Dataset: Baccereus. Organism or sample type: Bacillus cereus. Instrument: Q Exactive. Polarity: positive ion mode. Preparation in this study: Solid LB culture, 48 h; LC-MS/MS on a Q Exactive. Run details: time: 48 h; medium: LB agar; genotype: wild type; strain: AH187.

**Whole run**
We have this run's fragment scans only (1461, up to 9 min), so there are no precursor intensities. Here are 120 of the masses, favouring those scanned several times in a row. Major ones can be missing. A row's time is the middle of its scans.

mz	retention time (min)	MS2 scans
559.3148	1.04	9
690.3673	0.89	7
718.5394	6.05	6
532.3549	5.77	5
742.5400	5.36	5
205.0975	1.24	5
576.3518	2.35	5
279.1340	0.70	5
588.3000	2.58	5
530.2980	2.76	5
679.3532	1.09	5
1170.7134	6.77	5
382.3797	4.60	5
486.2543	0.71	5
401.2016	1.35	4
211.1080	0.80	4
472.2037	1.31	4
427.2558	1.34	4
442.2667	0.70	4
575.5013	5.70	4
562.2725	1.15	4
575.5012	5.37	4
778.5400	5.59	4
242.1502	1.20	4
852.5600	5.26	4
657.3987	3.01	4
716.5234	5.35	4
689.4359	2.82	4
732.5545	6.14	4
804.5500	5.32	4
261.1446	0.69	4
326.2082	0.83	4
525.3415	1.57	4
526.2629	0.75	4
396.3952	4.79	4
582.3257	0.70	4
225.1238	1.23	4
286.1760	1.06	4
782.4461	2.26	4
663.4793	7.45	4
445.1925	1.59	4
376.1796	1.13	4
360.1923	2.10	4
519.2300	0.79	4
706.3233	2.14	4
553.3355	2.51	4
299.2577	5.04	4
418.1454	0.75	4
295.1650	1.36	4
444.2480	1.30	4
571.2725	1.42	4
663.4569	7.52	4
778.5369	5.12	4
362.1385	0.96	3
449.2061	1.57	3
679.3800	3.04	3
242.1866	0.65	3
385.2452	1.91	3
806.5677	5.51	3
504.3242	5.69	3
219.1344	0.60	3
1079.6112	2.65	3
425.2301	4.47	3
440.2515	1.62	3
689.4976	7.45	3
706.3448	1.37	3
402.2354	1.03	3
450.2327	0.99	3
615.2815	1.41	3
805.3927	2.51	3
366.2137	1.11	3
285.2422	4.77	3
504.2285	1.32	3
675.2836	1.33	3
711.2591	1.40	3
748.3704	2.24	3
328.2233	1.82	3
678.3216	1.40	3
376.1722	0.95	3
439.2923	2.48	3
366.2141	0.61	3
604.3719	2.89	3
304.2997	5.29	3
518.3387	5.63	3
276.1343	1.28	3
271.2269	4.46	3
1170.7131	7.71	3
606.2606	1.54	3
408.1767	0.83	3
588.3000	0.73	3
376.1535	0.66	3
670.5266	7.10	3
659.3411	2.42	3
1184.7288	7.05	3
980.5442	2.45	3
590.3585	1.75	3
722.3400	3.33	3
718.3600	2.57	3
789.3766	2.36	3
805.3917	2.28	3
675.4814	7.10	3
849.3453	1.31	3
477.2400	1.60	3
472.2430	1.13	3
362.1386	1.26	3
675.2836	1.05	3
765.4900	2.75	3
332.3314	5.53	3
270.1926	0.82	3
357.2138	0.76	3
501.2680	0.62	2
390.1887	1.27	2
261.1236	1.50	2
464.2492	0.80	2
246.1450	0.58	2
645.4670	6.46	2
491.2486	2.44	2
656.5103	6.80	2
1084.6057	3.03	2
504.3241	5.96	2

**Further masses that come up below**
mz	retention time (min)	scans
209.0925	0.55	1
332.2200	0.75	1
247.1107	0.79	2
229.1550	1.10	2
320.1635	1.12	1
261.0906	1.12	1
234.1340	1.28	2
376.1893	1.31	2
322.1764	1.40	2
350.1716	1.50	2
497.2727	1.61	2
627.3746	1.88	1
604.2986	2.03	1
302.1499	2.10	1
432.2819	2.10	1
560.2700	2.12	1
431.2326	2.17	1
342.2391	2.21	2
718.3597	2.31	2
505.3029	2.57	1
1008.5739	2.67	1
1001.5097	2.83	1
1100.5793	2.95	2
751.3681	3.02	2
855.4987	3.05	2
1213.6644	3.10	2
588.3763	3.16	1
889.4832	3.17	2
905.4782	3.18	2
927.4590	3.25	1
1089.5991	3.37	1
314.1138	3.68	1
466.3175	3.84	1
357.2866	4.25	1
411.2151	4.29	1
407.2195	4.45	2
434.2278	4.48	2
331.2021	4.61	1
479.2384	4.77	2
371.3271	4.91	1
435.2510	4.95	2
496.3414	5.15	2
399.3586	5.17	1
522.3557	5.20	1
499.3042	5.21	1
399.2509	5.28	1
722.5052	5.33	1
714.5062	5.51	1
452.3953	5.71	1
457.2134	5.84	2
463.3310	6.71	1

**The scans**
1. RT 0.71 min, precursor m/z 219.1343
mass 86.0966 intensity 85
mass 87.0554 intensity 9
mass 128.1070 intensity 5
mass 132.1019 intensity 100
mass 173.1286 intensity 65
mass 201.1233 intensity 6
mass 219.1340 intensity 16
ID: The precursor loses CH2O2 (formic acid (or H2O + CO)) to 173.1286, C3H5NO2 (a serine residue) to 132.1019. Marker ions: 86.0966 leucine/isoleucine immonium. [M+H]+ of Serylleucine (C9H18N2O4); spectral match. CC(C)CC(NC(=O)C(N)CO)C(=O)O A positional isomer or stereoisomer could give the same spectrum.

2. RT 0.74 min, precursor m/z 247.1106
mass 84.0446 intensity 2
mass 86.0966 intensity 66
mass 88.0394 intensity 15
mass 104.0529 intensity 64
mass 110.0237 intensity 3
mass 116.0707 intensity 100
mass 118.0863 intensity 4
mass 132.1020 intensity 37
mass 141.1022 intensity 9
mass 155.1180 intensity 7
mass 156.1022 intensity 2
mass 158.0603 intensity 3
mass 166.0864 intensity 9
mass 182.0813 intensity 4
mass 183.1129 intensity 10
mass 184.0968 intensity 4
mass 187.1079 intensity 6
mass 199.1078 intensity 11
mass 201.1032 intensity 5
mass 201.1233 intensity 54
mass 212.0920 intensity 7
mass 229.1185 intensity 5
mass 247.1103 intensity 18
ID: Neutral losses: CH4S to 199.1078. Likely Methionylproline, CSCCC(N)C(=O)N1CCCC1C(=O)O or a close isomer (C10H18N2O3S, [M+H]+). Likely class: Carboxylic acids and derivatives.

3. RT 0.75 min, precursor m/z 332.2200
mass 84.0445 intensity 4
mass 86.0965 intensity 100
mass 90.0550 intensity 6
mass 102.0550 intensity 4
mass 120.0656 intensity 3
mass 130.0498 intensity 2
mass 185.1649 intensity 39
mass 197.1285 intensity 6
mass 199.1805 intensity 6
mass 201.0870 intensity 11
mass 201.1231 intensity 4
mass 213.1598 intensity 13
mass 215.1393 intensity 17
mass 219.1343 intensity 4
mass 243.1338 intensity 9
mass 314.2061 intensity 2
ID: [M+H]+ of C15H29N3O5; a weak lead is Leu-Val-Thr, CC(C)CC(N)C(=O)NC(C(=O)NC(C(=O)O)C(C)O)C(C)C or something close to it. Likely class: Polypeptides.
Ranked candidates for C15H29N3O5 [M+H]+:
Leu-Val-Thr, CC(C)CC(N)C(=O)NC(C(=O)NC(C(=O)O)C(C)O)C(C)C: 0.09
Val-Leu-Thr, CC(C)CC(NC(=O)C(N)C(C)C)C(=O)NC(C(=O)O)C(C)O: 0.05
Ile-Val-Thr, CCC(C)C(N)C(=O)NC(C(=O)NC(C(=O)O)C(C)O)C(C)C: 0.04
other: 0.82

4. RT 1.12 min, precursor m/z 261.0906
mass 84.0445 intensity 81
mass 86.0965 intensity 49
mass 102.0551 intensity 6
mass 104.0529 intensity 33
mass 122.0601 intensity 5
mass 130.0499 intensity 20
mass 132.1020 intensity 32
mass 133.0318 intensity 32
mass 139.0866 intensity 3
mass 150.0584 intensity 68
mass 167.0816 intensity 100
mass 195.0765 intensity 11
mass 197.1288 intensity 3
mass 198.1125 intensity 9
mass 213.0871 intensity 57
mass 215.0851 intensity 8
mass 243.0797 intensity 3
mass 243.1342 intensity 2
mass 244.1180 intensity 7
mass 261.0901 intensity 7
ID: Losses: CH4S (methanethiol) to 213.0871. PyroGlu-Met, C10H16N2O4S, [M+H]+, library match (level 2). SMILES CSCCC(NC(=O)C1CCC(=O)N1)C(=O)O. Compound class: Organic acids and derivatives / Carboxylic acids and derivatives.

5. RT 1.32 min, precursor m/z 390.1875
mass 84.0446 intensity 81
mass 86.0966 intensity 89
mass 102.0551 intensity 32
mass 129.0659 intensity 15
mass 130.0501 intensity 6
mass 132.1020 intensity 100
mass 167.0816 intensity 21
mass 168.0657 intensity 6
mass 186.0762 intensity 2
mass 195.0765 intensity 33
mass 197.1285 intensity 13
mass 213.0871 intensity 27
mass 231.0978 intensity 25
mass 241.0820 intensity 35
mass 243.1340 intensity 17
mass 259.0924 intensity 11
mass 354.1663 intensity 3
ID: Fragments: 241.0820 C10H13N2O5+, 132.1020 C6H14NO2+, 86.0966 C5H12N+, 84.0446 C4H6NO+. [M+H]+ of C16H27N3O8; a weak lead is Glu-Glu-Leu, CC(C)CC(NC(=O)C(CCC(=O)O)NC(=O)C(N)CCC(=O)O)C(=O)O or something close to it. Likely class: Polypeptides.
Ranked candidates for C16H27N3O8 [M+H]+:
Glu-Glu-Leu, CC(C)CC(NC(=O)C(CCC(=O)O)NC(=O)C(N)CCC(=O)O)C(=O)O: 0.34
Glu-Glu-Ile, CCC(C)C(NC(=O)C(CCC(=O)O)NC(=O)C(N)CCC(=O)O)C(=O)O: 0.10
other: 0.56

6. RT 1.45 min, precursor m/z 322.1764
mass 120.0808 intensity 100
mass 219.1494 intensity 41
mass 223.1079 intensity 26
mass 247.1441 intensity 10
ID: Likely Val-Phe-Gly, CC(C)C(N)C(=O)NC(Cc1ccccc1)C(=O)NCC(=O)O or a close isomer (C16H23N3O4, [M+H]+). Likely class: Polypeptides.

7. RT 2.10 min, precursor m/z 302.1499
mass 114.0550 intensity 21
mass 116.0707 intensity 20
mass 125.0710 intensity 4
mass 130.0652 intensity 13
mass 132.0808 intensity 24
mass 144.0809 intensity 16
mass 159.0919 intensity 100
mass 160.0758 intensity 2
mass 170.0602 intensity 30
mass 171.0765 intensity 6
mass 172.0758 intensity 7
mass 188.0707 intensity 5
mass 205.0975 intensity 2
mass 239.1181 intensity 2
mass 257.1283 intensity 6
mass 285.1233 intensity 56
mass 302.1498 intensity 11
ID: Level 3: C16H19N3O3 | [M+H]+ | trp-pro or isomer | NC(Cc1c[nH]c2ccccc12)C(=O)N1CCCC1C(=O)O

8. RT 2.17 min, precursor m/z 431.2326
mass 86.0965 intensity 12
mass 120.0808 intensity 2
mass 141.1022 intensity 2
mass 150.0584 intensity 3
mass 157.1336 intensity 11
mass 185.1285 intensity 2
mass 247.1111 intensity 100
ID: [M+H]+ of C19H34N4O5S; a weak lead is CCC(C)C(NC(=O)C(C)N)C(=O)N1CCCC1C(=O)NC(CCSC)C(=O)O or something close to it. Likely class: Polypeptides.
Ranked candidates for C19H34N4O5S [M+H]+:
CCC(C)C(NC(=O)C(C)N)C(=O)N1CCCC1C(=O)NC(CCSC)C(=O)O: 0.35
CSCCC(NC(=O)C1CCCN1C(=O)C(CC(C)C)NC(=O)C(C)N)C(=O)O: 0.18
other: 0.47

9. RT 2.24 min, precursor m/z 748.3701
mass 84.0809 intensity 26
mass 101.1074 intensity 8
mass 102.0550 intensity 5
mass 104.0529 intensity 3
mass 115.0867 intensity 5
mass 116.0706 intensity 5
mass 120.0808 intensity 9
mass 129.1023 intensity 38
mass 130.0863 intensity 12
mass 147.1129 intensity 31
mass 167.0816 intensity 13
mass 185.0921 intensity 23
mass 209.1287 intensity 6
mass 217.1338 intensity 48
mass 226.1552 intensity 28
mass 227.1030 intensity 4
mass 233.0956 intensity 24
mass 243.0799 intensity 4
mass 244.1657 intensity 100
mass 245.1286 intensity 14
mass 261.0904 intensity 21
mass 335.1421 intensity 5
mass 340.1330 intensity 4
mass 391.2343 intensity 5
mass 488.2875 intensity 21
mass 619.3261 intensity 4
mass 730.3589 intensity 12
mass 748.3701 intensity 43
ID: Neutral losses: H2O to 730.3589. Likely CSCCC(NC(=O)C(N)CCC(=O)O)C(=O)N1CCCC1C(=O)NC(Cc1ccccc1)C(=O)N1CCCC1C(=O)NC(CCCCN)C(=O)O or a close isomer (C35H53N7O9S, [M+H]+). Likely class: Polypeptides.

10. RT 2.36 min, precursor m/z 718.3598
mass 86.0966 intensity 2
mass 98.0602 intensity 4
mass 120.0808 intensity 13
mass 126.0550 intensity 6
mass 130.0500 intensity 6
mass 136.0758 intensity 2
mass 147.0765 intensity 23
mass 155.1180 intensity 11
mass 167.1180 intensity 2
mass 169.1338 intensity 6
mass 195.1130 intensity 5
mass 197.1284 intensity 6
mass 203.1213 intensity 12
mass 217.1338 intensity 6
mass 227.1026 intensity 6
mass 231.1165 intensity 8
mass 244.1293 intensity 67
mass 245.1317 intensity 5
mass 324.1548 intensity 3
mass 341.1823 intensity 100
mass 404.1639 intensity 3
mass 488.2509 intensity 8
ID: [M+H]+ of C34H51N7O8S; a weak lead is CSCCC(NC(=O)C(N)C(C)C)C(=O)NC(Cc1ccccc1)C(=O)N1CCCC1C(=O)N1CCCC1C(=O)NC(CCC(N)=O)C(=O)O or something close to it. Likely class: Polypeptides.

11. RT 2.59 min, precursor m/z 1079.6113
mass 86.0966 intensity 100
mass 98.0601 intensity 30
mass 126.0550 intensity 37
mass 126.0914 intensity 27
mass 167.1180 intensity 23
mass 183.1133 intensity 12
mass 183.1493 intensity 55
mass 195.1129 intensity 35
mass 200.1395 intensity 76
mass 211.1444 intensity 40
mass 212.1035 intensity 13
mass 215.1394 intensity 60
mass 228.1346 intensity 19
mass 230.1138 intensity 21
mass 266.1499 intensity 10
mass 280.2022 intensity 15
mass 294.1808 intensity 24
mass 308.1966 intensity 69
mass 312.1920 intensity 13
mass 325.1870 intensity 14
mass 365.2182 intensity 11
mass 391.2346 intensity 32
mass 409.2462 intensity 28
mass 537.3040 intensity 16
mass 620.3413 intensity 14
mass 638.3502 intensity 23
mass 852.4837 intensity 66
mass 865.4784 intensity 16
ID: Peaks explained: 308.1966 C16H26N3O3+, 200.1395 C9H18N3O2+, 86.0966 C5H12N+. [M+H]+ of C49H82N12O15; a weak lead is CCC(C)C(NC(=O)C(N)CC(N)=O)C(=O)N1CCCC1C(=O)N1CCCC1C(=O)NC(CC(C)C)C(=O)NC(C(=O)NC(CCC(N)=O)C(=O)NC(C(=O)N1CCCC1C(=O)NC(C(=O)O)C(C)C)C(C)O)C(C)O or something close to it.
Ranked candidates for C49H82N12O15 [M+H]+:
CCC(C)C(NC(=O)C(N)CC(N)=O)C(=O)N1CCCC1C(=O)N1CCCC1C(=O)NC(CC(C)C)C(=O)NC(C(=O)NC(CCC(N)=O)C(=O)NC(C(=O)N1CCCC1C(=O)NC(C(=O)O)C(C)C)C(C)O)C(C)O: 0.29
other: 0.71

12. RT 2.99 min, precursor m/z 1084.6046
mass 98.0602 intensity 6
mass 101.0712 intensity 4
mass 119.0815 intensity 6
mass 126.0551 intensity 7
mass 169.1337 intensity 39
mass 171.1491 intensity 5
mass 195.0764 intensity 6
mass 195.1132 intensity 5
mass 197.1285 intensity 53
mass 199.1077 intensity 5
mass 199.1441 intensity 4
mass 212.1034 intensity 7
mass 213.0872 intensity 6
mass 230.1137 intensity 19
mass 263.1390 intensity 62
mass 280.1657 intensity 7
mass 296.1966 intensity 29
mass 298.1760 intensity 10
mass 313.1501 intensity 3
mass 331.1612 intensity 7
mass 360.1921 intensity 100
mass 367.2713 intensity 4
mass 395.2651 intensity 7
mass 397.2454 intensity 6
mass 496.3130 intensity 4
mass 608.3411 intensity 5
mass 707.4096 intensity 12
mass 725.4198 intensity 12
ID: [M+H]+ of C52H81N11O14; a weak lead is CC(C)C(NC(=O)C(NC(=O)C1CCCN1C(=O)C(NC(=O)C(CCC(N)=O)NC(=O)C(N)C(C)O)C(C)O)C(C)C)C(=O)NC(C(=O)N1CCCC1C(=O)N1CCCC1C(=O)NC(Cc1ccccc1)C(=O)O)C(C)C or something close to it. Likely class: Carboxylic acids and derivatives.
Ranked candidates for C52H81N11O14 [M+H]+:
CC(C)C(NC(=O)C(NC(=O)C1CCCN1C(=O)C(NC(=O)C(CCC(N)=O)NC(=O)C(N)C(C)O)C(C)O)C(C)C)C(=O)NC(C(=O)N1CCCC1C(=O)N1CCCC1C(=O)NC(Cc1ccccc1)C(=O)O)C(C)C: 0.35
other: 0.65

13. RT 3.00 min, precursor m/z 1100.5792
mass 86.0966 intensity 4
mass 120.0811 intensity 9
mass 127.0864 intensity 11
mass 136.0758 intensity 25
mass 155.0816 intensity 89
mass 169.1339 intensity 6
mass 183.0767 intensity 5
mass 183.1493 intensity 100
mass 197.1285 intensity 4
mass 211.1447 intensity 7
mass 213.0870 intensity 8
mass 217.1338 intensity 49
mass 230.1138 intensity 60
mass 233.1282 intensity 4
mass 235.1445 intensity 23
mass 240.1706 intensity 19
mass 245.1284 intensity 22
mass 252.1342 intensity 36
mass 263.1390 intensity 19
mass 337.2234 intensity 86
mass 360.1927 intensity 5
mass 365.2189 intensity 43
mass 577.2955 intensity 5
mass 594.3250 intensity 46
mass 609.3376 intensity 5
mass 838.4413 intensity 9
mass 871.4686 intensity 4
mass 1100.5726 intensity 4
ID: Peaks explained: 252.1342 C12H18N3O3+, 230.1138 C9H16N3O4+, 217.1338 C13H17N2O+, 183.1493 C10H19N2O+, 155.0816 C7H11N2O2+, 136.0758 C8H10NO+. [M+H]+ of C55H77N11O13; a weak lead is CCC(C)C(NC(=O)C1CCCN1C(=O)CNC(=O)C1CCCN1C(=O)C(Cc1ccccc1)NC(=O)C1CCCN1C(=O)C(Cc1ccc(O)cc1)NC(=O)C(N)C(C)C)C(=O)N1CCCC1C(=O)NC(CC(N)=O)C(=O)O or something close to it. Likely class: Carboxylic acids and derivatives.
Ranked candidates for C55H77N11O13 [M+H]+:
CCC(C)C(NC(=O)C1CCCN1C(=O)CNC(=O)C1CCCN1C(=O)C(Cc1ccccc1)NC(=O)C1CCCN1C(=O)C(Cc1ccc(O)cc1)NC(=O)C(N)C(C)C)C(=O)N1CCCC1C(=O)NC(CC(N)=O)C(=O)O: 0.20
other: 0.80

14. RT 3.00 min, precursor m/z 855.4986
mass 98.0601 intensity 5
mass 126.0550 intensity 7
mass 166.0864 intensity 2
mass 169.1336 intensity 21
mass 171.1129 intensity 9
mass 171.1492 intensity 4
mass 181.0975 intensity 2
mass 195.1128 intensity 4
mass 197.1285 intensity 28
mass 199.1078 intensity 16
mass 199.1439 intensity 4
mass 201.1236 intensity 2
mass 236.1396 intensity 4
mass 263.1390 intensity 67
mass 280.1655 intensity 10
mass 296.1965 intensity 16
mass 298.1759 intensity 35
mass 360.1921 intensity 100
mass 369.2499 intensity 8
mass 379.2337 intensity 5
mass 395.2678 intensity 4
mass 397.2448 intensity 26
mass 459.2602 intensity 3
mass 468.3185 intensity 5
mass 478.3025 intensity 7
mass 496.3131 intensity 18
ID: [M+H]+ of C43H66N8O10; a weak lead is CC(C)C(NC(=O)C(NC(=O)C1CCCN1C(=O)C(N)C(C)O)C(C)C)C(=O)NC(C(=O)N1CCCC1C(=O)N1CCCC1C(=O)NC(Cc1ccccc1)C(=O)O)C(C)C or something close to it.

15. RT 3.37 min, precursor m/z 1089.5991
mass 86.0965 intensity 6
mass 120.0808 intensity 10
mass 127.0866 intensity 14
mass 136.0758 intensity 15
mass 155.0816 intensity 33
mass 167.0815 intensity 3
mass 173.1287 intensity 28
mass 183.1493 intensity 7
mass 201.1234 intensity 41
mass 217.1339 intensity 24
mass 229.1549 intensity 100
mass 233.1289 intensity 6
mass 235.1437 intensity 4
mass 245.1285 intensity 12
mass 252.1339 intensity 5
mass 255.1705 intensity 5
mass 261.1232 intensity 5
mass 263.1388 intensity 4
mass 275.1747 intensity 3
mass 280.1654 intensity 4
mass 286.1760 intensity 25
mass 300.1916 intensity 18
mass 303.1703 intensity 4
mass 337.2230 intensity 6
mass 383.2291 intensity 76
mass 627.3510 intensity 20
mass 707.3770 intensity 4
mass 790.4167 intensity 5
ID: Fragment formulas: 229.1549 C11H21N2O3+, 201.1234 C9H17N2O3+. [M+H]+ of C55H80N10O13; a weak lead is CCC(C)C(NC(=O)C1CCCN1C(=O)CNC(=O)C1CCCN1C(=O)C(Cc1ccccc1)NC(=O)C1CCCN1C(=O)C(Cc1ccc(O)cc1)NC(=O)C(NC(=O)C(CC(C)C)NC(=O)C(N)CO)C(C)C)C(=O)O or something close to it.

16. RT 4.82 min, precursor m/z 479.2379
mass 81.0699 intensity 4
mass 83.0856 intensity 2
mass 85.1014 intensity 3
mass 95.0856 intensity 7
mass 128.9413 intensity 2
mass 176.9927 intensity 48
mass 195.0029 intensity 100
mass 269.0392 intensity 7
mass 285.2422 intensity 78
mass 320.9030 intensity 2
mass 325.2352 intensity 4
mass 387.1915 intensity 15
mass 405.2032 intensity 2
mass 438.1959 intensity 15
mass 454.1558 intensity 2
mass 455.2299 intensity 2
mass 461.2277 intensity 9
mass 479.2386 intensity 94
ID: [M+Na]+ of LPG 14:0, C20H41O9P.

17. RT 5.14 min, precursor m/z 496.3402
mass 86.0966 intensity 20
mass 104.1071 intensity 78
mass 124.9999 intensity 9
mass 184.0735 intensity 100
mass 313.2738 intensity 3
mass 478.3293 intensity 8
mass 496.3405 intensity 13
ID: Level 3: LPC 16:0 | C24H50NO7P | [M+H]+. The spectrum gives chain length, not branching or attachment site.

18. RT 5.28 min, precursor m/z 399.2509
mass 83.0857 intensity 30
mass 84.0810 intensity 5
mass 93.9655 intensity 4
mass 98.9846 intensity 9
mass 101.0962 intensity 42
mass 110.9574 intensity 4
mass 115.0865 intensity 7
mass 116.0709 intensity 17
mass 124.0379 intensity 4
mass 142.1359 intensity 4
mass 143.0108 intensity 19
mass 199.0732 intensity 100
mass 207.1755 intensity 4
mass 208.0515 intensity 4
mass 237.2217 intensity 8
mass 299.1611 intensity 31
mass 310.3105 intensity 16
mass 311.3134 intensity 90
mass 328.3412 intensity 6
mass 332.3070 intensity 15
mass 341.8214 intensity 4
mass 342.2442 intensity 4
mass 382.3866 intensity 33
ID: Assigned product ions: 299.1611 C12H28O6P+, 199.0732 C6H16O5P+, 101.0962 C6H13O+, 83.0857 C6H11+. [M+H]+ of C18H39O7P; best candidate, uncertain: Tri(butoxyethyl)phosphate, CCCCOCCOP(=O)(OCCOCCCC)OCCOCCCC. Likely class: Organic phosphoric acids and derivatives.
Ranked candidates for C18H39O7P [M+H]+:
Tri(butoxyethyl)phosphate, CCCCOCCOP(=O)(OCCOCCCC)OCCOCCCC: 0.56
other: 0.44

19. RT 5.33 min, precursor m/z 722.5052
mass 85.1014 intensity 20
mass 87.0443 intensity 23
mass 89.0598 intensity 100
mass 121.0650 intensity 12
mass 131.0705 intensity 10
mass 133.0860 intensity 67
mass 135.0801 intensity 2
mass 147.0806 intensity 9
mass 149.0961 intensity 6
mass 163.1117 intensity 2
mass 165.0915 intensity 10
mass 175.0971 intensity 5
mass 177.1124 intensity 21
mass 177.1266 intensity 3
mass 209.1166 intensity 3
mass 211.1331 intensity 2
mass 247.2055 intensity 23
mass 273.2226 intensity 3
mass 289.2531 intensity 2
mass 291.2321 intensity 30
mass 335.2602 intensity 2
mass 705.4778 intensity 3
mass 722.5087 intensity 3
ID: Assigned product ions: 291.2321 C19H31O2+, 247.2055 C17H27O+, 177.1124 C8H17O4+, 133.0860 C6H13O3+, 89.0598 C4H9O2+, 87.0443 C4H7O2+. [M+NH4]+ of C37H68O12; a weak lead is CCCCCCCCCc1ccc(OCCOCCOCCOCCOCCOCCOCCOCCOCCOCCOCCO)cc1 or something close to it. Likely class: Phenol ethers.
Ranked candidates for C37H68O12 [M+NH4]+:
CCCCCCCCCc1ccc(OCCOCCOCCOCCOCCOCCOCCOCCOCCOCCOCCO)cc1: 0.37
CCCCCCC(C)(C)c1ccc(OCCOCCOCCOCCOCCOCCOCCOCCOCCOCCOCCO)cc1: 0.11
CCC(C)CCC(CC)c1ccc(OCCOCCOCCOCCOCCOCCOCCOCCOCCOCCOCCO)cc1: 0.06
other: 0.46

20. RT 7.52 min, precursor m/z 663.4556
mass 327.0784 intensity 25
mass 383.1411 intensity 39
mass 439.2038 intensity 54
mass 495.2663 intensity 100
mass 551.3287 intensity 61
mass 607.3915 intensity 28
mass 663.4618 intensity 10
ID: Assigned product ions: 551.3287 C34H48O4P+, 495.2663 C30H40O4P+. C42H63O4P, seen as [M+H]+. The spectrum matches Tris(2,4-di-tert-butylphenyl)phosphate, O(c1ccc(C(C)(C)C)cc1C(C)(C)C)P(=O)(Oc1ccc(C(C)(C)C)cc1C(C)(C)C)Oc1ccc(C(C)(C)C)cc1C(C)(C)C (MSI level 2). A positional isomer or stereoisomer could give the same spectrum. (Organic acids and derivatives > Organic phosphoric acids and derivatives)

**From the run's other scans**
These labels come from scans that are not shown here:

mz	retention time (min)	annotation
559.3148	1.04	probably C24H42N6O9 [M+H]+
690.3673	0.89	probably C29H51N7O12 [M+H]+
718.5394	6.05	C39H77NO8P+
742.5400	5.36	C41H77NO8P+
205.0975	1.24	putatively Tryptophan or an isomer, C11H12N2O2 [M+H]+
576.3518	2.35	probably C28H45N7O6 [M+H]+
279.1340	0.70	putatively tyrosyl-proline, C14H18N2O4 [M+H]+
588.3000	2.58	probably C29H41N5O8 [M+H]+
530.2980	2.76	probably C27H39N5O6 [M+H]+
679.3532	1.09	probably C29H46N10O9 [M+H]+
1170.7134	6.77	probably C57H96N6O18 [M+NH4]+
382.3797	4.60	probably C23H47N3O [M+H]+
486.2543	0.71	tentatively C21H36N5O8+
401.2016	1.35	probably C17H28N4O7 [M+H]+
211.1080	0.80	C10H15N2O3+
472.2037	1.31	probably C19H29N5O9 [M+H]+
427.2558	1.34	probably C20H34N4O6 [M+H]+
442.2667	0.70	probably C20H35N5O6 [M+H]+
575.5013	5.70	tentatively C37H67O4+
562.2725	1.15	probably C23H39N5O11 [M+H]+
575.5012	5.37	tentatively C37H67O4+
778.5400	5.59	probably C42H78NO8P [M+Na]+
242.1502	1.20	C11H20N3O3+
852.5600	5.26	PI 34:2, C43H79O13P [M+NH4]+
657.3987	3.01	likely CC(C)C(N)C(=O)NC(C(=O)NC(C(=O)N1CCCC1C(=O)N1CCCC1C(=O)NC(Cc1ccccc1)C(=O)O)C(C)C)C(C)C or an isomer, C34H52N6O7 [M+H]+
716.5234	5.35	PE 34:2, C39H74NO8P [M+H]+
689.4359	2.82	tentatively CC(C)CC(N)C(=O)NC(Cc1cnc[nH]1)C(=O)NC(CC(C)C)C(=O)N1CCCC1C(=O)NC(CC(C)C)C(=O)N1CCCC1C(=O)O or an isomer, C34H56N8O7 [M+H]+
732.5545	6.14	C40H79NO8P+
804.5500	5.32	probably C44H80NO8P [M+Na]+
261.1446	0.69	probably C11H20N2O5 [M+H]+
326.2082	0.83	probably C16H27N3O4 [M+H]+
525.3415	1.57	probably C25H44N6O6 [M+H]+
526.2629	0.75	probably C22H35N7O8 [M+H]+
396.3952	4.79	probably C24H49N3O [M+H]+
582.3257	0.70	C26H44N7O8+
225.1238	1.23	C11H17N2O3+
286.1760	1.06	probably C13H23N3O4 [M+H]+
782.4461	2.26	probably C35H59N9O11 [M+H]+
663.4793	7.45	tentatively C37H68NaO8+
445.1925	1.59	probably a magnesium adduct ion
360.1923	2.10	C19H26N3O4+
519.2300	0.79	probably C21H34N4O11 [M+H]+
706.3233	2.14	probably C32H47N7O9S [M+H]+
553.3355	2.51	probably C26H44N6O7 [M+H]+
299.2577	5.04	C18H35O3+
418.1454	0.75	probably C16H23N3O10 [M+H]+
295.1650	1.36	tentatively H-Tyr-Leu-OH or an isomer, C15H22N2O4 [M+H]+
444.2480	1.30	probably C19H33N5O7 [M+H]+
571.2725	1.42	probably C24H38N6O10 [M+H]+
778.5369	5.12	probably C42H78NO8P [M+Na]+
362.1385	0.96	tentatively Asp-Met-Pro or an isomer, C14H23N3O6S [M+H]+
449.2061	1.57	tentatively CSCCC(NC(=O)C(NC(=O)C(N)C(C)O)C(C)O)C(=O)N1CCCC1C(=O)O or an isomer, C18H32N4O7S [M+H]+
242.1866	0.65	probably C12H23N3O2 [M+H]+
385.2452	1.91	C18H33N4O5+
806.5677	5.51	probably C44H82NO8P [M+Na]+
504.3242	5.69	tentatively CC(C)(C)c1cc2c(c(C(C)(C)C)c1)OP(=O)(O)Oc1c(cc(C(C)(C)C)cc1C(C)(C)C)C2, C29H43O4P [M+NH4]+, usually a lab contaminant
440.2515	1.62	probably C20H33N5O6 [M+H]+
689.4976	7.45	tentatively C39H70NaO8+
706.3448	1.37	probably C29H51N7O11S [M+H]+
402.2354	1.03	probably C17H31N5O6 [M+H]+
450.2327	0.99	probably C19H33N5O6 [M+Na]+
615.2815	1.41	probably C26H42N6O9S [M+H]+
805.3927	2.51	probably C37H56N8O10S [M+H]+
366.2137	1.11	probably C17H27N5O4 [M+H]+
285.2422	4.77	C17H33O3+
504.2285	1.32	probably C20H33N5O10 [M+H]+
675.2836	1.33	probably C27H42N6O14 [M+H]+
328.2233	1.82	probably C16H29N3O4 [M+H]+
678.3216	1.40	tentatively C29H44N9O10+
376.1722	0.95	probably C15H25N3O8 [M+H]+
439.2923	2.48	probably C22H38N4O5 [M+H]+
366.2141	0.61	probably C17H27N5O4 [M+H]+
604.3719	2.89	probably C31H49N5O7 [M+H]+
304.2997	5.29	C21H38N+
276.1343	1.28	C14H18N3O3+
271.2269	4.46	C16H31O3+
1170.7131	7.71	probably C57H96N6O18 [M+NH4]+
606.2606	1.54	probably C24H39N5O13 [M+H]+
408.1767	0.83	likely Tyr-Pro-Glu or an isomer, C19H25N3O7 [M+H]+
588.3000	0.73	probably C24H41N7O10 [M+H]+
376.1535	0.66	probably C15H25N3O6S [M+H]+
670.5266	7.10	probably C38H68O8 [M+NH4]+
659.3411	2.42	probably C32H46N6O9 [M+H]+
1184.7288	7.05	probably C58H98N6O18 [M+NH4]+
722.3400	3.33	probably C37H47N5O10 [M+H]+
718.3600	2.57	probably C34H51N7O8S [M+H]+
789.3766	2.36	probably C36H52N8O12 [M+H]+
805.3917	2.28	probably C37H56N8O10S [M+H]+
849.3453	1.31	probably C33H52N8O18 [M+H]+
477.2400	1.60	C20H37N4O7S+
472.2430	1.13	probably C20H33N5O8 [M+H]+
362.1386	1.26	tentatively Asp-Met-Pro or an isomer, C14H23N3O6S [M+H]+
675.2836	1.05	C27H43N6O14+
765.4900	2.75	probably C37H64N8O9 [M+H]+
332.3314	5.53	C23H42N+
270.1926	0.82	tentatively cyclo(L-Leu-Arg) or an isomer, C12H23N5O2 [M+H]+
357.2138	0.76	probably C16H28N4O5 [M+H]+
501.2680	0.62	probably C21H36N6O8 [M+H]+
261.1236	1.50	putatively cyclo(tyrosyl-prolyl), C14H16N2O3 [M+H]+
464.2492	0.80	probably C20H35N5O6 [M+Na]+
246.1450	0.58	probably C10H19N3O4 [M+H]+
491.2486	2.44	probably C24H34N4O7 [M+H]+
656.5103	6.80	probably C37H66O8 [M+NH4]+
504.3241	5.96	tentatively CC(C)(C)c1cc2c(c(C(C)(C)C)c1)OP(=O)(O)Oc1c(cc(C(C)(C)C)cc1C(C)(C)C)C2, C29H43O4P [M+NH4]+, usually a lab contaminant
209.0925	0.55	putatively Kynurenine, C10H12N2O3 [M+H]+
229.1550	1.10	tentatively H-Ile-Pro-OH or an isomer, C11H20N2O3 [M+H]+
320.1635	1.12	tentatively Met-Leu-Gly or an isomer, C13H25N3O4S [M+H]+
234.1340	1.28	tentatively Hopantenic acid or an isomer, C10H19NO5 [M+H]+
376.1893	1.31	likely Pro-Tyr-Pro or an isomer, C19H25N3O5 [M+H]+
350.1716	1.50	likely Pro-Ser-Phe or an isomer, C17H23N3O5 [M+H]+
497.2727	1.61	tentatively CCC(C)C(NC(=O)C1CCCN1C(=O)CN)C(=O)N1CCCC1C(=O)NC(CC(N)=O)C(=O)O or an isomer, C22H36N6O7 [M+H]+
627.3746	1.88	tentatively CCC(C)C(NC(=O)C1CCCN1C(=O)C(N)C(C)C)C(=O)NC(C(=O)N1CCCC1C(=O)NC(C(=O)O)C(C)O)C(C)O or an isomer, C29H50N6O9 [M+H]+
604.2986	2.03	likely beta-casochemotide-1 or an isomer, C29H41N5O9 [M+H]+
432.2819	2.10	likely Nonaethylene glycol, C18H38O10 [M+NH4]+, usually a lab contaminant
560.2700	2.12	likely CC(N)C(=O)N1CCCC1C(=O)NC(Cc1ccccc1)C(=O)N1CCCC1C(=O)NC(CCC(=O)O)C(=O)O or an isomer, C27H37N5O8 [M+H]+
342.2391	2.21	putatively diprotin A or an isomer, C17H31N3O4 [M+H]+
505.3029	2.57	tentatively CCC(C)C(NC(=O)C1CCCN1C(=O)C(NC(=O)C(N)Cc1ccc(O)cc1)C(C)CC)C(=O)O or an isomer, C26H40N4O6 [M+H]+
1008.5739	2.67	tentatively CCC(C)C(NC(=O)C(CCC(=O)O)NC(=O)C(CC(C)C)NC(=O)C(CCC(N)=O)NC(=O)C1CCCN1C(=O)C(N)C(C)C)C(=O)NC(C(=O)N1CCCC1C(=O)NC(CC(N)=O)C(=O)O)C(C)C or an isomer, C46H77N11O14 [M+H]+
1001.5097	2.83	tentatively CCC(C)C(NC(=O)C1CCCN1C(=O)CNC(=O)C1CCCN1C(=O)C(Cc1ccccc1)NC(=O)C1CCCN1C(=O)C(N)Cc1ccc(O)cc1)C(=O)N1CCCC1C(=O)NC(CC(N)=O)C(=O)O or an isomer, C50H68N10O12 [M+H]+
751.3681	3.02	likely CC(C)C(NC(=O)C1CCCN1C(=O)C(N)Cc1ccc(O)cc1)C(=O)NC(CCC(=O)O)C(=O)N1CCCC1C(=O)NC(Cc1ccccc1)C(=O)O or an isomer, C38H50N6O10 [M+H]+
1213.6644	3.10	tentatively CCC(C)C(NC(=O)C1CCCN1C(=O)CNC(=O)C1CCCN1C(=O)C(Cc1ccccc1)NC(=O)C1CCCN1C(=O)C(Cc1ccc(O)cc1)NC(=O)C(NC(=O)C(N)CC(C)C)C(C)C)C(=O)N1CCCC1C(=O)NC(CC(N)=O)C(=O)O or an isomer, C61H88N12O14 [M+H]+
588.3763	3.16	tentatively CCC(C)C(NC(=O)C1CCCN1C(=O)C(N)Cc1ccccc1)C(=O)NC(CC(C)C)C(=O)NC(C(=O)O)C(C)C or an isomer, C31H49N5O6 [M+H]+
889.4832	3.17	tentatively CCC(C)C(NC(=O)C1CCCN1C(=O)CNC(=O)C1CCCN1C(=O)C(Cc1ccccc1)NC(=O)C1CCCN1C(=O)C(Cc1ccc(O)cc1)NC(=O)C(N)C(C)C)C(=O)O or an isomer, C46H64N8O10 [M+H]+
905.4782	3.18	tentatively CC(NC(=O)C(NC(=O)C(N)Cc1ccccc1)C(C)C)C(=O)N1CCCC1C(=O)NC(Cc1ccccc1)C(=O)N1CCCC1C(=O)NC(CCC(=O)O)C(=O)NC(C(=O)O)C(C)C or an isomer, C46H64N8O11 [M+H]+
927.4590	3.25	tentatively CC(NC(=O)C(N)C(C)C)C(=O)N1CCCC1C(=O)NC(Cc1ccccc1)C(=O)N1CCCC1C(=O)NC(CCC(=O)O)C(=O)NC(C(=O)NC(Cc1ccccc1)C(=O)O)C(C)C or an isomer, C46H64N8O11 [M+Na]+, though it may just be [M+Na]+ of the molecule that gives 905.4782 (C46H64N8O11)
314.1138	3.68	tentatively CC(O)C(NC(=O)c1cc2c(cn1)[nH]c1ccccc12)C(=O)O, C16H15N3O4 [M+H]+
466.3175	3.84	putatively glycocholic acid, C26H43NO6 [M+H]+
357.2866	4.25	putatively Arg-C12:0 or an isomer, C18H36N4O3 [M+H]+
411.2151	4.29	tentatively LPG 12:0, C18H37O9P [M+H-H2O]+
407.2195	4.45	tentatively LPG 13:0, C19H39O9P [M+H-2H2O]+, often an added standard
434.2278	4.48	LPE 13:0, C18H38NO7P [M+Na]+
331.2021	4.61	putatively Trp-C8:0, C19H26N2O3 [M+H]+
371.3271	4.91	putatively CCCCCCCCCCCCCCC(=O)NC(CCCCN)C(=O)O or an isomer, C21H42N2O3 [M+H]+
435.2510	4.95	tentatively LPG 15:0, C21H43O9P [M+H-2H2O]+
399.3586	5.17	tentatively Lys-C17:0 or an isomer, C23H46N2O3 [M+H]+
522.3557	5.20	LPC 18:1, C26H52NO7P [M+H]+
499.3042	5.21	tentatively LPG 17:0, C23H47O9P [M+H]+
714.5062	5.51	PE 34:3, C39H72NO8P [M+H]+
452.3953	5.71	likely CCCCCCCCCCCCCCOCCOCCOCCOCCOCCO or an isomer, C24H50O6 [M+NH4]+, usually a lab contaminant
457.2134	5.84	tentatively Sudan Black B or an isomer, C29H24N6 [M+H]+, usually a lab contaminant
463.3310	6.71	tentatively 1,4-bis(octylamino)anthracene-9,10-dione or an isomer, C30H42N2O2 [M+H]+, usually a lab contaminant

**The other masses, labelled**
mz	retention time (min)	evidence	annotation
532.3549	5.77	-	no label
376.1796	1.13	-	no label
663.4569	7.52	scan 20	putatively Tris(2,4-di-tert-butylphenyl)phosphate, C42H63O4P [M+H]+, usually a lab contaminant
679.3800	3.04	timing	probably [M+Na]+ of the molecule that gives 657.3987 (C34H52N6O7)
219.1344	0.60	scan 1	putatively Serylleucine or an isomer, C9H18N2O4 [M+H]+
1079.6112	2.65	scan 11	tentatively CCC(C)C(NC(=O)C(N)CC(N)=O)C(=O)N1CCCC1C(=O)N1CCCC1C(=O)NC(CC(C)C)C(=O)NC(C(=O)NC(CCC(N)=O)C(=O)NC(C(=O)N1CCCC1C(=O)NC(C(=O)O)C(C)C)C(C)O)C(C)O or an isomer, C49H82N12O15 [M+H]+
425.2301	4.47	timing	probably [M+H-H2O]+ of the molecule that gives 407.2195 (tentatively LPG 13:0), often an added standard
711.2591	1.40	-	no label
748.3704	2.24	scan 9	likely CSCCC(NC(=O)C(N)CCC(=O)O)C(=O)N1CCCC1C(=O)NC(Cc1ccccc1)C(=O)N1CCCC1C(=O)NC(CCCCN)C(=O)O or an isomer, C35H53N7O9S [M+H]+
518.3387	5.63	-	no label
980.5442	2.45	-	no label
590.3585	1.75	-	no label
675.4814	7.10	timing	probably [M+Na]+ of the molecule that gives 670.5266 (C38H68O8)
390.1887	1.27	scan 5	tentatively Glu-Glu-Leu or an isomer, C16H27N3O8 [M+H]+
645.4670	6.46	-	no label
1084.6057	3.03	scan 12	tentatively CC(C)C(NC(=O)C(NC(=O)C1CCCN1C(=O)C(NC(=O)C(CCC(N)=O)NC(=O)C(N)C(C)O)C(C)O)C(C)C)C(=O)NC(C(=O)N1CCCC1C(=O)N1CCCC1C(=O)NC(Cc1ccccc1)C(=O)O)C(C)C or an isomer, C52H81N11O14 [M+H]+
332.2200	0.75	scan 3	tentatively Leu-Val-Thr or an isomer, C15H29N3O5 [M+H]+
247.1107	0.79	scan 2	likely Methionylproline or an isomer, C10H18N2O3S [M+H]+
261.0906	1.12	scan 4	putatively PyroGlu-Met, C10H16N2O4S [M+H]+
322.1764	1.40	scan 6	likely Val-Phe-Gly or an isomer, C16H23N3O4 [M+H]+
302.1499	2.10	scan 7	tentatively trp-pro or an isomer, C16H19N3O3 [M+H]+
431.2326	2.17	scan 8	tentatively CCC(C)C(NC(=O)C(C)N)C(=O)N1CCCC1C(=O)NC(CCSC)C(=O)O or an isomer, C19H34N4O5S [M+H]+
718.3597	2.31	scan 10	tentatively CSCCC(NC(=O)C(N)C(C)C)C(=O)NC(Cc1ccccc1)C(=O)N1CCCC1C(=O)N1CCCC1C(=O)NC(CCC(N)=O)C(=O)O or an isomer, C34H51N7O8S [M+H]+
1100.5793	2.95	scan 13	tentatively CCC(C)C(NC(=O)C1CCCN1C(=O)CNC(=O)C1CCCN1C(=O)C(Cc1ccccc1)NC(=O)C1CCCN1C(=O)C(Cc1ccc(O)cc1)NC(=O)C(N)C(C)C)C(=O)N1CCCC1C(=O)NC(CC(N)=O)C(=O)O or an isomer, C55H77N11O13 [M+H]+
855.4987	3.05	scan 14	tentatively CC(C)C(NC(=O)C(NC(=O)C1CCCN1C(=O)C(N)C(C)O)C(C)C)C(=O)NC(C(=O)N1CCCC1C(=O)N1CCCC1C(=O)NC(Cc1ccccc1)C(=O)O)C(C)C or an isomer, C43H66N8O10 [M+H]+
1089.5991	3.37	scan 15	tentatively CCC(C)C(NC(=O)C1CCCN1C(=O)CNC(=O)C1CCCN1C(=O)C(Cc1ccccc1)NC(=O)C1CCCN1C(=O)C(Cc1ccc(O)cc1)NC(=O)C(NC(=O)C(CC(C)C)NC(=O)C(N)CO)C(C)C)C(=O)O or an isomer, C55H80N10O13 [M+H]+
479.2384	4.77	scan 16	LPG 14:0, C20H41O9P [M+Na]+
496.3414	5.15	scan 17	LPC 16:0, C24H50NO7P [M+H]+
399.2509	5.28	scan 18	tentatively Tri(butoxyethyl)phosphate, C18H39O7P [M+H]+, usually a lab contaminant
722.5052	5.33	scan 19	tentatively CCCCCCCCCc1ccc(OCCOCCOCCOCCOCCOCCOCCOCCOCCOCCOCCO)cc1 or an isomer, C37H68O12 [M+NH4]+, usually a lab contaminant

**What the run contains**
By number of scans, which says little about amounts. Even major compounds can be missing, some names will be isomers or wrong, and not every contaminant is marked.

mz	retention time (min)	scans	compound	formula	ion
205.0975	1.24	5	putatively Tryptophan or an isomer	C11H12N2O2	[M+H]+
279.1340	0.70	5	putatively tyrosyl-proline	C14H18N2O4	[M+H]+
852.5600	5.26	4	PI 34:2	C43H79O13P	[M+NH4]+
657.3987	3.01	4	likely CC(C)C(N)C(=O)NC(C(=O)NC(C(=O)N1CCCC1C(=O)N1CCCC1C(=O)NC(Cc1ccccc1)C(=O)O)C(C)C)C(C)C or an isomer	C34H52N6O7	[M+H]+
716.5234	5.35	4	PE 34:2	C39H74NO8P	[M+H]+
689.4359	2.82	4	tentatively CC(C)CC(N)C(=O)NC(Cc1cnc[nH]1)C(=O)NC(CC(C)C)C(=O)N1CCCC1C(=O)NC(CC(C)C)C(=O)N1CCCC1C(=O)O or an isomer	C34H56N8O7	[M+H]+
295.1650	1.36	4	tentatively H-Tyr-Leu-OH or an isomer	C15H22N2O4	[M+H]+
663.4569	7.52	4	putatively Tris(2,4-di-tert-butylphenyl)phosphate, usually a lab contaminant	C42H63O4P	[M+H]+
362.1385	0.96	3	tentatively Asp-Met-Pro or an isomer	C14H23N3O6S	[M+H]+
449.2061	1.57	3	tentatively CSCCC(NC(=O)C(NC(=O)C(N)C(C)O)C(C)O)C(=O)N1CCCC1C(=O)O or an isomer	C18H32N4O7S	[M+H]+
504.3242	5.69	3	tentatively CC(C)(C)c1cc2c(c(C(C)(C)C)c1)OP(=O)(O)Oc1c(cc(C(C)(C)C)cc1C(C)(C)C)C2, usually a lab contaminant	C29H43O4P	[M+NH4]+
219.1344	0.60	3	putatively Serylleucine or an isomer	C9H18N2O4	[M+H]+
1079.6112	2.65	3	tentatively CCC(C)C(NC(=O)C(N)CC(N)=O)C(=O)N1CCCC1C(=O)N1CCCC1C(=O)NC(CC(C)C)C(=O)NC(C(=O)NC(CCC(N)=O)C(=O)NC(C(=O)N1CCCC1C(=O)NC(C(=O)O)C(C)C)C(C)O)C(C)O or an isomer	C49H82N12O15	[M+H]+
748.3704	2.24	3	likely CSCCC(NC(=O)C(N)CCC(=O)O)C(=O)N1CCCC1C(=O)NC(Cc1ccccc1)C(=O)N1CCCC1C(=O)NC(CCCCN)C(=O)O or an isomer	C35H53N7O9S	[M+H]+
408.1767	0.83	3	likely Tyr-Pro-Glu or an isomer	C19H25N3O7	[M+H]+
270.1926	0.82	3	tentatively cyclo(L-Leu-Arg) or an isomer	C12H23N5O2	[M+H]+
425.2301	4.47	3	tentatively LPG 13:0, often an added standard	C19H39O9P	probably [M+H-H2O]+
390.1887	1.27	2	tentatively Glu-Glu-Leu or an isomer	C16H27N3O8	[M+H]+
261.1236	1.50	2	putatively cyclo(tyrosyl-prolyl)	C14H16N2O3	[M+H]+
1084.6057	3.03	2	tentatively CC(C)C(NC(=O)C(NC(=O)C1CCCN1C(=O)C(NC(=O)C(CCC(N)=O)NC(=O)C(N)C(C)O)C(C)O)C(C)C)C(=O)NC(C(=O)N1CCCC1C(=O)N1CCCC1C(=O)NC(Cc1ccccc1)C(=O)O)C(C)C or an isomer	C52H81N11O14	[M+H]+
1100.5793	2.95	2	tentatively CCC(C)C(NC(=O)C1CCCN1C(=O)CNC(=O)C1CCCN1C(=O)C(Cc1ccccc1)NC(=O)C1CCCN1C(=O)C(Cc1ccc(O)cc1)NC(=O)C(N)C(C)C)C(=O)N1CCCC1C(=O)NC(CC(N)=O)C(=O)O or an isomer	C55H77N11O13	[M+H]+
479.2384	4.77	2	LPG 14:0	C20H41O9P	[M+Na]+
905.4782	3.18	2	tentatively CC(NC(=O)C(NC(=O)C(N)Cc1ccccc1)C(C)C)C(=O)N1CCCC1C(=O)NC(Cc1ccccc1)C(=O)N1CCCC1C(=O)NC(CCC(=O)O)C(=O)NC(C(=O)O)C(C)C or an isomer	C46H64N8O11	[M+H]+
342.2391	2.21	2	putatively diprotin A or an isomer	C17H31N3O4	[M+H]+
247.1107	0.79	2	likely Methionylproline or an isomer	C10H18N2O3S	[M+H]+
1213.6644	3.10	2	tentatively CCC(C)C(NC(=O)C1CCCN1C(=O)CNC(=O)C1CCCN1C(=O)C(Cc1ccccc1)NC(=O)C1CCCN1C(=O)C(Cc1ccc(O)cc1)NC(=O)C(NC(=O)C(N)CC(C)C)C(C)C)C(=O)N1CCCC1C(=O)NC(CC(N)=O)C(=O)O or an isomer	C61H88N12O14	[M+H]+
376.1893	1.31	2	likely Pro-Tyr-Pro or an isomer	C19H25N3O5	[M+H]+
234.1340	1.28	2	tentatively Hopantenic acid or an isomer	C10H19NO5	[M+H]+
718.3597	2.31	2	tentatively CSCCC(NC(=O)C(N)C(C)C)C(=O)NC(Cc1ccccc1)C(=O)N1CCCC1C(=O)N1CCCC1C(=O)NC(CCC(N)=O)C(=O)O or an isomer	C34H51N7O8S	[M+H]+
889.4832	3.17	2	tentatively CCC(C)C(NC(=O)C1CCCN1C(=O)CNC(=O)C1CCCN1C(=O)C(Cc1ccccc1)NC(=O)C1CCCN1C(=O)C(Cc1ccc(O)cc1)NC(=O)C(N)C(C)C)C(=O)O or an isomer	C46H64N8O10	[M+H]+
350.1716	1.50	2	likely Pro-Ser-Phe or an isomer	C17H23N3O5	[M+H]+
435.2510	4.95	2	tentatively LPG 15:0	C21H43O9P	[M+H-2H2O]+
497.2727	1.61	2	tentatively CCC(C)C(NC(=O)C1CCCN1C(=O)CN)C(=O)N1CCCC1C(=O)NC(CC(N)=O)C(=O)O or an isomer	C22H36N6O7	[M+H]+
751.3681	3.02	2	likely CC(C)C(NC(=O)C1CCCN1C(=O)C(N)Cc1ccc(O)cc1)C(=O)NC(CCC(=O)O)C(=O)N1CCCC1C(=O)NC(Cc1ccccc1)C(=O)O or an isomer	C38H50N6O10	[M+H]+
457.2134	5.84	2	tentatively Sudan Black B or an isomer, usually a lab contaminant	C29H24N6	[M+H]+
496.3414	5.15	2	LPC 16:0	C24H50NO7P	[M+H]+
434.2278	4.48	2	LPE 13:0	C18H38NO7P	[M+Na]+
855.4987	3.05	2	tentatively CC(C)C(NC(=O)C(NC(=O)C1CCCN1C(=O)C(N)C(C)O)C(C)C)C(=O)NC(C(=O)N1CCCC1C(=O)N1CCCC1C(=O)NC(Cc1ccccc1)C(=O)O)C(C)C or an isomer	C43H66N8O10	[M+H]+
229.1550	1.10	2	tentatively H-Ile-Pro-OH or an isomer	C11H20N2O3	[M+H]+
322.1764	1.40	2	likely Val-Phe-Gly or an isomer	C16H23N3O4	[M+H]+
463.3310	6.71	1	tentatively 1,4-bis(octylamino)anthracene-9,10-dione or an isomer, usually a lab contaminant	C30H42N2O2	[M+H]+
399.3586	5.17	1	tentatively Lys-C17:0 or an isomer	C23H46N2O3	[M+H]+
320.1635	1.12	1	tentatively Met-Leu-Gly or an isomer	C13H25N3O4S	[M+H]+
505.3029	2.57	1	tentatively CCC(C)C(NC(=O)C1CCCN1C(=O)C(NC(=O)C(N)Cc1ccc(O)cc1)C(C)CC)C(=O)O or an isomer	C26H40N4O6	[M+H]+
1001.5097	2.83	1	tentatively CCC(C)C(NC(=O)C1CCCN1C(=O)CNC(=O)C1CCCN1C(=O)C(Cc1ccccc1)NC(=O)C1CCCN1C(=O)C(N)Cc1ccc(O)cc1)C(=O)N1CCCC1C(=O)NC(CC(N)=O)C(=O)O or an isomer	C50H68N10O12	[M+H]+
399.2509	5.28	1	tentatively Tri(butoxyethyl)phosphate, usually a lab contaminant	C18H39O7P	[M+H]+
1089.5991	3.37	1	tentatively CCC(C)C(NC(=O)C1CCCN1C(=O)CNC(=O)C1CCCN1C(=O)C(Cc1ccccc1)NC(=O)C1CCCN1C(=O)C(Cc1ccc(O)cc1)NC(=O)C(NC(=O)C(CC(C)C)NC(=O)C(N)CO)C(C)C)C(=O)O or an isomer	C55H80N10O13	[M+H]+
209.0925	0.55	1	putatively Kynurenine	C10H12N2O3	[M+H]+
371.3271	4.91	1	putatively CCCCCCCCCCCCCCC(=O)NC(CCCCN)C(=O)O or an isomer	C21H42N2O3	[M+H]+
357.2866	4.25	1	putatively Arg-C12:0 or an isomer	C18H36N4O3	[M+H]+
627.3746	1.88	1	tentatively CCC(C)C(NC(=O)C1CCCN1C(=O)C(N)C(C)C)C(=O)NC(C(=O)N1CCCC1C(=O)NC(C(=O)O)C(C)O)C(C)O or an isomer	C29H50N6O9	[M+H]+
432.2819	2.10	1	likely Nonaethylene glycol, usually a lab contaminant	C18H38O10	[M+NH4]+
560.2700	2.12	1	likely CC(N)C(=O)N1CCCC1C(=O)NC(Cc1ccccc1)C(=O)N1CCCC1C(=O)NC(CCC(=O)O)C(=O)O or an isomer	C27H37N5O8	[M+H]+
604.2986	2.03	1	likely beta-casochemotide-1 or an isomer	C29H41N5O9	[M+H]+
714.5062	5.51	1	PE 34:3	C39H72NO8P	[M+H]+
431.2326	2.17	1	tentatively CCC(C)C(NC(=O)C(C)N)C(=O)N1CCCC1C(=O)NC(CCSC)C(=O)O or an isomer	C19H34N4O5S	[M+H]+
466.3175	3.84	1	putatively glycocholic acid	C26H43NO6	[M+H]+
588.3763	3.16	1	tentatively CCC(C)C(NC(=O)C1CCCN1C(=O)C(N)Cc1ccccc1)C(=O)NC(CC(C)C)C(=O)NC(C(=O)O)C(C)C or an isomer	C31H49N5O6	[M+H]+
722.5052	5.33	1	tentatively CCCCCCCCCc1ccc(OCCOCCOCCOCCOCCOCCOCCOCCOCCOCCOCCO)cc1 or an isomer, usually a lab contaminant	C37H68O12	[M+NH4]+
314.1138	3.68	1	tentatively CC(O)C(NC(=O)c1cc2c(cn1)[nH]c1ccccc12)C(=O)O	C16H15N3O4	[M+H]+
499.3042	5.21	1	tentatively LPG 17:0	C23H47O9P	[M+H]+
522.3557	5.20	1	LPC 18:1	C26H52NO7P	[M+H]+
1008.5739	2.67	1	tentatively CCC(C)C(NC(=O)C(CCC(=O)O)NC(=O)C(CC(C)C)NC(=O)C(CCC(N)=O)NC(=O)C1CCCN1C(=O)C(N)C(C)C)C(=O)NC(C(=O)N1CCCC1C(=O)NC(CC(N)=O)C(=O)O)C(C)C or an isomer	C46H77N11O14	[M+H]+
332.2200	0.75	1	tentatively Leu-Val-Thr or an isomer	C15H29N3O5	[M+H]+
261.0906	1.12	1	putatively PyroGlu-Met	C10H16N2O4S	[M+H]+
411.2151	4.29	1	tentatively LPG 12:0	C18H37O9P	[M+H-H2O]+
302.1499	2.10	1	tentatively trp-pro or an isomer	C16H19N3O3	[M+H]+
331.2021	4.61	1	putatively Trp-C8:0	C19H26N2O3	[M+H]+
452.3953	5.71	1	likely CCCCCCCCCCCCCCOCCOCCOCCOCCOCCO or an isomer, usually a lab contaminant	C24H50O6	[M+NH4]+